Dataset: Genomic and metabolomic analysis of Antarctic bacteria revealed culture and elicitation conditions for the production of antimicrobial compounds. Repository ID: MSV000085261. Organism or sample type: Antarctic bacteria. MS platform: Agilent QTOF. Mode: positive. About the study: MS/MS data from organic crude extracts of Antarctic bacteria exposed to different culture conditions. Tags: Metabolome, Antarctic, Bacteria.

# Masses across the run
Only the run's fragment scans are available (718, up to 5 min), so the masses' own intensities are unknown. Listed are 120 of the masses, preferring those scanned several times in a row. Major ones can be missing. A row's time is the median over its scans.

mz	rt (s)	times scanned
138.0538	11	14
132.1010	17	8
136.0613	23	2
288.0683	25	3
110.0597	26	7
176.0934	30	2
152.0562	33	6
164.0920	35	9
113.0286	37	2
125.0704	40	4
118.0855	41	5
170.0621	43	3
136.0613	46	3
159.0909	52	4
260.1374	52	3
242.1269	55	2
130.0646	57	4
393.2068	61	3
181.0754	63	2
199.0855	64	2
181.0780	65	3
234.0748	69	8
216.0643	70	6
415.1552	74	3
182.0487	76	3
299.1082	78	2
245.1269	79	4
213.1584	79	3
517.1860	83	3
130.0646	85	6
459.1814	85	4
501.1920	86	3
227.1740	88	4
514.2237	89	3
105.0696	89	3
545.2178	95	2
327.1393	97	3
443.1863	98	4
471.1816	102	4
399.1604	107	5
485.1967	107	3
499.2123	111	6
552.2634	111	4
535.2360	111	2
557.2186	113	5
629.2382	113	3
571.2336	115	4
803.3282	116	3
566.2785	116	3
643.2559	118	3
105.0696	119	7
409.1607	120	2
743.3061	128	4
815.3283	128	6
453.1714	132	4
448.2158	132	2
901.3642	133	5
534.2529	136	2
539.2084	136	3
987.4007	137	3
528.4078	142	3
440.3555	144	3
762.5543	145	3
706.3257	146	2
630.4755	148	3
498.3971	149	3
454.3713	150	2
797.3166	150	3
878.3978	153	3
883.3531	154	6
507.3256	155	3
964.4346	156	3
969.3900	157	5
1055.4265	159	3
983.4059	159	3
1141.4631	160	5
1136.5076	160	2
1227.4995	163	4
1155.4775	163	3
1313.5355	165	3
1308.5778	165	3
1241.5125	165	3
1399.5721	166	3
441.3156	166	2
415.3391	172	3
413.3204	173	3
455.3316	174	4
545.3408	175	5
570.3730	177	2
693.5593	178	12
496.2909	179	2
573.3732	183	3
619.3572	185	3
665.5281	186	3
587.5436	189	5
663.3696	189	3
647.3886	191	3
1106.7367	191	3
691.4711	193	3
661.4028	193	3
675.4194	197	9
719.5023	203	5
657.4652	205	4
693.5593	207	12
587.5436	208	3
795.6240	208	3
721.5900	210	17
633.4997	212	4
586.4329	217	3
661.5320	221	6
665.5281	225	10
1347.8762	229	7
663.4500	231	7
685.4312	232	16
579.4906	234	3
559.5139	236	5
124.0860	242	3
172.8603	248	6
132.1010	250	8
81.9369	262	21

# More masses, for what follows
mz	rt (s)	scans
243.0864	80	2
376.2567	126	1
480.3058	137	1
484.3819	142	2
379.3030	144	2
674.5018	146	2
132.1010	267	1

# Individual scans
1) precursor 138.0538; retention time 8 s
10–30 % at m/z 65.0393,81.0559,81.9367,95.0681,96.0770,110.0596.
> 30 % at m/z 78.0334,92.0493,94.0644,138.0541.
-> C7H7NO2, [M+H]+: Trigonelline or an isomer (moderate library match). c1ccc(C(=O)[O-])c[n+]1C

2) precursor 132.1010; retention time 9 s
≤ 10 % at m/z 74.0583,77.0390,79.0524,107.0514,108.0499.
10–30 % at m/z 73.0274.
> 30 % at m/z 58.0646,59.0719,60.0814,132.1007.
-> Likely formula C6H13NO2 ([M+H]+, ion C6H14NO2+). (p = 0.90).
Chance of each structure for C6H13NO2 [M+H]+:
- Beta-alanine betaine, C[N+](C)(C)CCC(=O)[O-] 0.56
- not listed 0.44

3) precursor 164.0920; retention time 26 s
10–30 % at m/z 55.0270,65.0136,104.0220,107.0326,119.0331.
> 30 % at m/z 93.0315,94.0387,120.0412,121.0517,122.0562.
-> Tentative: 6-dimethylaminopurine (C7H9N5, [M+H]+), CN(C)c1ncnc2[nH]cnc12, or a close isomer.

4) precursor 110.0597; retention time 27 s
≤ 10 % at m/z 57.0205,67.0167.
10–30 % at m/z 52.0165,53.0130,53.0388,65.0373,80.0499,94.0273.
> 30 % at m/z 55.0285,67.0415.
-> Likely formula C6H7NO ([M+H]+, ion C6H8NO+). (p = 0.95).
Chance of each structure for C6H7NO [M+H]+:
- 6-Methyl-3-hydroxypyridine, Cc1ccc(O)cn1 0.17
- 3-Hydroxy-2-methylpyridine, Cc1ncccc1O 0.03
- not listed 0.80

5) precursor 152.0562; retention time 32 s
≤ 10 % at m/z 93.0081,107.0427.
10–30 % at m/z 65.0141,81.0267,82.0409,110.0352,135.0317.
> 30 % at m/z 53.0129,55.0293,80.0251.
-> Level 2: guanine | C5H5N5O | [M+H]+ | N=c1nc(O)c2nc[nH]c2[nH]1

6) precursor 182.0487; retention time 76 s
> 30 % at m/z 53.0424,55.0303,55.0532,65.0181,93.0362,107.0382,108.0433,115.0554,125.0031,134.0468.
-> Tentatively 6-Methylthioguanine, CSc1nc(N)nc2[nH]cnc12 (C6H7N5S, [M+H]+). (p = 0.58). Likely class: Imidazopyrimidines.
Chance of each structure for C6H7N5S [M+H]+:
- 6-Methylthioguanine, CSc1nc(N)nc2[nH]cnc12 0.58
- not listed 0.42

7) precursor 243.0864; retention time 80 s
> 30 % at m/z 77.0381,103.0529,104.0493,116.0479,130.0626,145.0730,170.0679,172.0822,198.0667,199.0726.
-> Tentatively lumichrome, Cc1cc2nc3[nH]c(=O)[nH]c(=O)c3nc2cc1C (C12H10N4O2, [M+H]+).

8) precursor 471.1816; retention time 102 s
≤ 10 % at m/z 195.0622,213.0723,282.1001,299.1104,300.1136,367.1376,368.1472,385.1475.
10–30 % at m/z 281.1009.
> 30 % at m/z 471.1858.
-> [M+Na]+ of C20H32O11, probably CC(O)CC(=O)OC(C)CC(=O)OC(C)CC(=O)OC(C)CC(=O)OC(C)CC(=O)O. (p = 0.77). Likely class: Carboxylic acids and derivatives.
Chance of each structure for C20H32O11 [M+Na]+:
- CC(O)CC(=O)OC(C)CC(=O)OC(C)CC(=O)OC(C)CC(=O)OC(C)CC(=O)O 0.77
- not listed 0.23

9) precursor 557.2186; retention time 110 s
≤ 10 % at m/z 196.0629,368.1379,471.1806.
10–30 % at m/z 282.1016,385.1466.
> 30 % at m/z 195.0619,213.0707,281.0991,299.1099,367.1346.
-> [M+Na]+ of C24H38O13, probably CC(O)CC(=O)OC(C)CC(=O)OC(C)CC(=O)OC(C)CC(=O)OC(C)CC(=O)OC(C)CC(=O)O. (p = 0.78).
Chance of each structure for C24H38O13 [M+Na]+:
- CC(O)CC(=O)OC(C)CC(=O)OC(C)CC(=O)OC(C)CC(=O)OC(C)CC(=O)OC(C)CC(=O)O 0.78
- not listed 0.22

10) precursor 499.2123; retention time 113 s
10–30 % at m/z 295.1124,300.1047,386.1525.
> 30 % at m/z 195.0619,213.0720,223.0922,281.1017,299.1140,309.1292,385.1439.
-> Likely formula C22H36O11 ([M+Na]+, ion C22H36NaO11+). (p = 0.93).
Chance of each structure for C22H36O11 [M+Na]+:
- CCOC(=O)CC(C)OC(=O)CC(C)OC(=O)CC(C)OC(=O)CC(C)OC(=O)CC(C)O (in silico) 0.20
- not listed 0.80

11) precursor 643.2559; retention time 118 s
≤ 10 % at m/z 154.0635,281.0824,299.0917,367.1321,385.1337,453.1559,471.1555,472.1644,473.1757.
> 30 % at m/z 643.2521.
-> [M+Na]+ of C28H44O15, probably CC(O)CC(=O)OC(C)CC(=O)OC(C)CC(=O)OC(C)CC(=O)OC(C)CC(=O)OC(C)CC(=O)OC(C)CC(=O)O. A better scan would help confirm this. (p = 0.75).
Chance of each structure for C28H44O15 [M+Na]+:
- CC(O)CC(=O)OC(C)CC(=O)OC(C)CC(=O)OC(C)CC(=O)OC(C)CC(=O)OC(C)CC(=O)OC(C)CC(=O)O 0.75
- not listed 0.25

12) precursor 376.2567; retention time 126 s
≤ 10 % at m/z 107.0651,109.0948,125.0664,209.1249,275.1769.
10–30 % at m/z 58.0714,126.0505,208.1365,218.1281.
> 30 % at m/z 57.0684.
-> Tentatively CC(C)(C)C(=O)Nc1cc(NC(=O)C(C)(C)C)cc(NC(=O)C(C)(C)C)c1 (C21H33N3O3, [M+H]+). A better scan would help confirm this. (p = 0.60).
Chance of each structure for C21H33N3O3 [M+H]+:
- CC(C)(C)C(=O)Nc1cc(NC(=O)C(C)(C)C)cc(NC(=O)C(C)(C)C)c1 0.60
- not listed 0.40

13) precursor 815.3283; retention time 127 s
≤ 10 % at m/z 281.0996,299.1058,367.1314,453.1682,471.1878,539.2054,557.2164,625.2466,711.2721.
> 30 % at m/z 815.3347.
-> [M+Na]+ of C36H56O19, probably CC(O)CC(=O)OC(C)CC(=O)OC(C)CC(=O)OC(C)CC(=O)OC(C)CC(=O)OC(C)CC(=O)OC(C)CC(=O)OC(C)CC(=O)OC(C)CC(=O)O. (p = 0.77).
Chance of each structure for C36H56O19 [M+Na]+:
- CC(O)CC(=O)OC(C)CC(=O)OC(C)CC(=O)OC(C)CC(=O)OC(C)CC(=O)OC(C)CC(=O)OC(C)CC(=O)OC(C)CC(=O)OC(C)CC(=O)O 0.77
- not listed 0.23

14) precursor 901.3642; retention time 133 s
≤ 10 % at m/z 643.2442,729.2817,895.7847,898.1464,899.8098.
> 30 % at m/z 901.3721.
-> [M+Na]+ of C40H62O21, probably CC(O)CC(=O)OC(C)CC(=O)OC(C)CC(=O)OC(C)CC(=O)OC(C)CC(=O)OC(C)CC(=O)OC(C)CC(=O)OC(C)CC(=O)OC(C)CC(=O)OC(C)CC(=O)O. A better scan would help confirm this. (p = 0.71).
Chance of each structure for C40H62O21 [M+Na]+:
- CC(O)CC(=O)OC(C)CC(=O)OC(C)CC(=O)OC(C)CC(=O)OC(C)CC(=O)OC(C)CC(=O)OC(C)CC(=O)OC(C)CC(=O)OC(C)CC(=O)OC(C)CC(=O)O 0.71
- not listed 0.29

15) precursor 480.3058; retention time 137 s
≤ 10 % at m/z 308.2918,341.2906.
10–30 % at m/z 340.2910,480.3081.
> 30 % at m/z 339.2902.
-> Level 3: LPE 18:1 | C23H46NO7P | [M+H]+.

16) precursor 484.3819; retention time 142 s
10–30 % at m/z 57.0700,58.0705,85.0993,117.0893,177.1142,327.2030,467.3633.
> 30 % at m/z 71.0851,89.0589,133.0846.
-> Tentatively CCCCCCCCCCOCCOCCOCCOCCOCCOCCOCCO or a related isomer (C24H50O8, [M+NH4]+). (p = 0.64)

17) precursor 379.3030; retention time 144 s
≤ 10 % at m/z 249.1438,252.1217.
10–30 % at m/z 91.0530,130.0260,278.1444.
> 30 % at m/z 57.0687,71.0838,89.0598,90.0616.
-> Tentatively 2-[2-[2-[2-(2-decoxyethoxy)ethoxy]ethoxy]ethoxy]ethanol, CCCCCCCCCCOCCOCCOCCOCCOCCO or a related isomer (C20H42O6, [M+H]+). (p = 0.63)

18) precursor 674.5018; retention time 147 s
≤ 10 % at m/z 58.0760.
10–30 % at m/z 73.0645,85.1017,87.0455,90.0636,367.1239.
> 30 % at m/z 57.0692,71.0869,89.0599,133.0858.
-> Tentatively CCCCCCCCCCCOCCOCCOCCOCCOCCOCCOCCOCCOCCOCCOCCO or a related isomer (C33H68O12, [M+NH4]+). (p = 0.62)

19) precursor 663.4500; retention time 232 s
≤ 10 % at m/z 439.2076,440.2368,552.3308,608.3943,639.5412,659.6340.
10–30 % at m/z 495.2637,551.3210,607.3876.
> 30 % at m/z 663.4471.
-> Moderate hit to Tris(2,4-di-tert-butylphenyl)phosphate, CC(C)(C)c1ccc(OP(=O)(Oc2ccc(C(C)(C)C)cc2C(C)(C)C)Oc2ccc(C(C)(C)C)cc2C(C)(C)C)c(C(C)(C)C)c1; C42H63O4P as [M+H]+. The formula is firmer than the structure.

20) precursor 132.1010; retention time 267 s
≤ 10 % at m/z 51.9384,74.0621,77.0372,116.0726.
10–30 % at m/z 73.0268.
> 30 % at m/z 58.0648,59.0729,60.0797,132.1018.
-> Tentatively Beta-alanine betaine, C[N+](C)(C)CCC(=O)[O-] or a related isomer (C6H13NO2, [M+H]+). (p = 0.52).
Chance of each structure for C6H13NO2 [M+H]+:
- Beta-alanine betaine, C[N+](C)(C)CCC(=O)[O-] 0.44
- not listed 0.56

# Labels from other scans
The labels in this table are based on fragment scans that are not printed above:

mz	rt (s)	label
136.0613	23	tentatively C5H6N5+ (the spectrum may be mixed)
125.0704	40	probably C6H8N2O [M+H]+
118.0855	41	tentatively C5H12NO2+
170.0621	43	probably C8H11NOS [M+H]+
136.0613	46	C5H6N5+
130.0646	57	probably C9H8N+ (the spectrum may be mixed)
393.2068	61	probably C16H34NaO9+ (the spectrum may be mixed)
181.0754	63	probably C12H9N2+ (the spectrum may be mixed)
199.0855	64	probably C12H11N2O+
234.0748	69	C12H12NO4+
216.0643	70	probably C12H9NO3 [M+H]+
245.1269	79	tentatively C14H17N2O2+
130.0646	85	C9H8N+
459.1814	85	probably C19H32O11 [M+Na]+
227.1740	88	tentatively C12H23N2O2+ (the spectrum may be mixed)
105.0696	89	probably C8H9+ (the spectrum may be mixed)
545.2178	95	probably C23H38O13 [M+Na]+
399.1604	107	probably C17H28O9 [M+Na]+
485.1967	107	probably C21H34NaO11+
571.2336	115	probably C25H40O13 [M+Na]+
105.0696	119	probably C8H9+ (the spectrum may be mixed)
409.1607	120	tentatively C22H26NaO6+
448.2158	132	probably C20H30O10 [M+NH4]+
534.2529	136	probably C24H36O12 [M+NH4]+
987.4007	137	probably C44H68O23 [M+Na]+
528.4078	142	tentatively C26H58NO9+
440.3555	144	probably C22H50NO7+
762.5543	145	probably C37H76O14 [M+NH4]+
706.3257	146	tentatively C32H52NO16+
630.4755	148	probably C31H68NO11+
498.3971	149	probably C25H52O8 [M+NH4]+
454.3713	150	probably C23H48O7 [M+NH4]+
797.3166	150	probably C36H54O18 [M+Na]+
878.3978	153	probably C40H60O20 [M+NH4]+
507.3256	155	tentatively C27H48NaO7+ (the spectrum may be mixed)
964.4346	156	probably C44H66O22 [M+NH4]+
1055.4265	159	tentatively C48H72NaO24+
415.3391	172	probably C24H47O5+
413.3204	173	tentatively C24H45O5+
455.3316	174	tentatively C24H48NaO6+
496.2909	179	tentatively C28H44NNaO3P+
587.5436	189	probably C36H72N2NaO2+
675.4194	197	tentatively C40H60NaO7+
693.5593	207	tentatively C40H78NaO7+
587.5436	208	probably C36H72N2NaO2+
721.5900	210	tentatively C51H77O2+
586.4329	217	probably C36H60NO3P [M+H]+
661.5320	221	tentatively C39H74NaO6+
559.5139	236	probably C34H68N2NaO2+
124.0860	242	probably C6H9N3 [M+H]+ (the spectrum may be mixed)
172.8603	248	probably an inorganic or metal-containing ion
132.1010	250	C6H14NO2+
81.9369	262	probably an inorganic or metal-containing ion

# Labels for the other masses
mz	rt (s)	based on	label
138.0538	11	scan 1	tentatively Trigonelline or an isomer, C7H7NO2 [M+H]+
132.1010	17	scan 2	probably C6H13NO2 [M+H]+
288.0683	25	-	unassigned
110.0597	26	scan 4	probably C6H7NO [M+H]+
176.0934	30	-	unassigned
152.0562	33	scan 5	putatively guanine, C5H5N5O [M+H]+
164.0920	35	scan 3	tentatively 6-dimethylaminopurine or an isomer, C7H9N5 [M+H]+
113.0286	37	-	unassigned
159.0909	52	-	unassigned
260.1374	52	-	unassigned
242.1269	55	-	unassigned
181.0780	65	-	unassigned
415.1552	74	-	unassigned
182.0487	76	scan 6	tentatively 6-Methylthioguanine, C6H7N5S [M+H]+
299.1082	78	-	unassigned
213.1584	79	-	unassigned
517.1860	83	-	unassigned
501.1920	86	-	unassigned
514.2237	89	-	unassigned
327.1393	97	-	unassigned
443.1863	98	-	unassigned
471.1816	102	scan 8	likely CC(O)CC(=O)OC(C)CC(=O)OC(C)CC(=O)OC(C)CC(=O)OC(C)CC(=O)O, C20H32O11 [M+Na]+
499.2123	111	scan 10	probably C22H36O11 [M+Na]+
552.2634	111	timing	probably [M+NH4]+ of the molecule that gives 557.2186 (C24H38O13), usually a lab contaminant
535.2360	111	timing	probably [M+H]+ of the molecule that gives 557.2186 (C24H38O13), usually a lab contaminant
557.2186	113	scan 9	likely CC(O)CC(=O)OC(C)CC(=O)OC(C)CC(=O)OC(C)CC(=O)OC(C)CC(=O)OC(C)CC(=O)O, C24H38O13 [M+Na]+, usually a lab contaminant
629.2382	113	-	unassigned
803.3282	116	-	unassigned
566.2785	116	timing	probably [M+NH4]+ of the molecule that gives 571.2336 (C25H40O13)
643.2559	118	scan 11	likely CC(O)CC(=O)OC(C)CC(=O)OC(C)CC(=O)OC(C)CC(=O)OC(C)CC(=O)OC(C)CC(=O)OC(C)CC(=O)O, C28H44O15 [M+Na]+, usually a lab contaminant
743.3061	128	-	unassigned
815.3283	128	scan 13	likely CC(O)CC(=O)OC(C)CC(=O)OC(C)CC(=O)OC(C)CC(=O)OC(C)CC(=O)OC(C)CC(=O)OC(C)CC(=O)OC(C)CC(=O)OC(C)CC(=O)O, C36H56O19 [M+Na]+, usually a lab contaminant
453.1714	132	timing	probably [M+Na]+ of the molecule that gives 448.2158 (C20H30O10)
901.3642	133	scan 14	likely CC(O)CC(=O)OC(C)CC(=O)OC(C)CC(=O)OC(C)CC(=O)OC(C)CC(=O)OC(C)CC(=O)OC(C)CC(=O)OC(C)CC(=O)OC(C)CC(=O)OC(C)CC(=O)O, C40H62O21 [M+Na]+
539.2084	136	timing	probably [M+Na]+ of the molecule that gives 534.2529 (C24H36O12)
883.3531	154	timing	probably [M+Na]+ of the molecule that gives 878.3978 (C40H60O20)
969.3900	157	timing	probably [M+Na]+ of the molecule that gives 964.4346 (C44H66O22)
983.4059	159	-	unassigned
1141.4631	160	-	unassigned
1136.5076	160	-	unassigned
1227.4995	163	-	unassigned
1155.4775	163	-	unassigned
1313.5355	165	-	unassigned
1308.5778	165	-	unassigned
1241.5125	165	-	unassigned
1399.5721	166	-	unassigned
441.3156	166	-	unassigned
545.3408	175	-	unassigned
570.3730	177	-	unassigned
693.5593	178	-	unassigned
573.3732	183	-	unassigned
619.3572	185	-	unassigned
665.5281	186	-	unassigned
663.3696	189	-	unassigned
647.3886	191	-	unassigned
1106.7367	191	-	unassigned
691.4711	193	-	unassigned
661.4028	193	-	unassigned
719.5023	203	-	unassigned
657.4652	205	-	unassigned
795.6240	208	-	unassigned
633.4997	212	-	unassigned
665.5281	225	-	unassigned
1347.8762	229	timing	probably [2M+Na]+ of the molecule that gives 663.4500 (tentatively Tris(2,4-di-tert-butylphenyl)phosphate or an isomer), usually a lab contaminant
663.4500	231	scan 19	tentatively Tris(2,4-di-tert-butylphenyl)phosphate or an isomer, C42H63O4P [M+H]+, usually a lab contaminant
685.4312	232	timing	probably [M+Na]+ of the molecule that gives 663.4500 (tentatively Tris(2,4-di-tert-butylphenyl)phosphate or an isomer), usually a lab contaminant
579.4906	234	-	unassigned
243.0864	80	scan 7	tentatively lumichrome, C12H10N4O2 [M+H]+
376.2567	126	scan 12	tentatively CC(C)(C)C(=O)Nc1cc(NC(=O)C(C)(C)C)cc(NC(=O)C(C)(C)C)c1, C21H33N3O3 [M+H]+, usually a lab contaminant
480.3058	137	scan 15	LPE 18:1, C23H46NO7P [M+H]+
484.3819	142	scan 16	tentatively CCCCCCCCCCOCCOCCOCCOCCOCCOCCOCCO or an isomer, C24H50O8 [M+NH4]+, usually a lab contaminant
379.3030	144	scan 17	tentatively 2-[2-[2-[2-(2-decoxyethoxy)ethoxy]ethoxy]ethoxy]ethanol or an isomer, C20H42O6 [M+H]+, usually a lab contaminant
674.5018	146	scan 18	tentatively CCCCCCCCCCCOCCOCCOCCOCCOCCOCCOCCOCCOCCOCCOCCO or an isomer, C33H68O12 [M+NH4]+, usually a lab contaminant
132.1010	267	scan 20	tentatively Beta-alanine betaine or an isomer, C6H13NO2 [M+H]+

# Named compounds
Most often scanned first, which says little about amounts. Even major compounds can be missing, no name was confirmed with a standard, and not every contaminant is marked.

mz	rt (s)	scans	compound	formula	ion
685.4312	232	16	tentatively Tris(2,4-di-tert-butylphenyl)phosphate or an isomer, usually a lab contaminant	C42H63O4P	probably [M+Na]+
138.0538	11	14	tentatively Trigonelline or an isomer	C7H7NO2	[M+H]+
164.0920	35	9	tentatively 6-dimethylaminopurine or an isomer	C7H9N5	[M+H]+
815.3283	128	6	likely CC(O)CC(=O)OC(C)CC(=O)OC(C)CC(=O)OC(C)CC(=O)OC(C)CC(=O)OC(C)CC(=O)OC(C)CC(=O)OC(C)CC(=O)OC(C)CC(=O)O, usually a lab contaminant	C36H56O19	[M+Na]+
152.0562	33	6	putatively guanine	C5H5N5O	[M+H]+
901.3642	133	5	likely CC(O)CC(=O)OC(C)CC(=O)OC(C)CC(=O)OC(C)CC(=O)OC(C)CC(=O)OC(C)CC(=O)OC(C)CC(=O)OC(C)CC(=O)OC(C)CC(=O)OC(C)CC(=O)O	C40H62O21	[M+Na]+
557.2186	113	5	likely CC(O)CC(=O)OC(C)CC(=O)OC(C)CC(=O)OC(C)CC(=O)OC(C)CC(=O)OC(C)CC(=O)O, usually a lab contaminant	C24H38O13	[M+Na]+
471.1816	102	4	likely CC(O)CC(=O)OC(C)CC(=O)OC(C)CC(=O)OC(C)CC(=O)OC(C)CC(=O)O	C20H32O11	[M+Na]+
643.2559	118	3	likely CC(O)CC(=O)OC(C)CC(=O)OC(C)CC(=O)OC(C)CC(=O)OC(C)CC(=O)OC(C)CC(=O)OC(C)CC(=O)O, usually a lab contaminant	C28H44O15	[M+Na]+
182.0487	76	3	tentatively 6-Methylthioguanine	C6H7N5S	[M+H]+
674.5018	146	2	tentatively CCCCCCCCCCCOCCOCCOCCOCCOCCOCCOCCOCCOCCOCCOCCO or an isomer, usually a lab contaminant	C33H68O12	[M+NH4]+
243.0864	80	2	tentatively lumichrome	C12H10N4O2	[M+H]+
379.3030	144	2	tentatively 2-[2-[2-[2-(2-decoxyethoxy)ethoxy]ethoxy]ethoxy]ethanol or an isomer, usually a lab contaminant	C20H42O6	[M+H]+
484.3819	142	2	tentatively CCCCCCCCCCOCCOCCOCCOCCOCCOCCOCCO or an isomer, usually a lab contaminant	C24H50O8	[M+NH4]+
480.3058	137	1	LPE 18:1	C23H46NO7P	[M+H]+
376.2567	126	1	tentatively CC(C)(C)C(=O)Nc1cc(NC(=O)C(C)(C)C)cc(NC(=O)C(C)(C)C)c1, usually a lab contaminant	C21H33N3O3	[M+H]+
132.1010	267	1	tentatively Beta-alanine betaine or an isomer	C6H13NO2	[M+H]+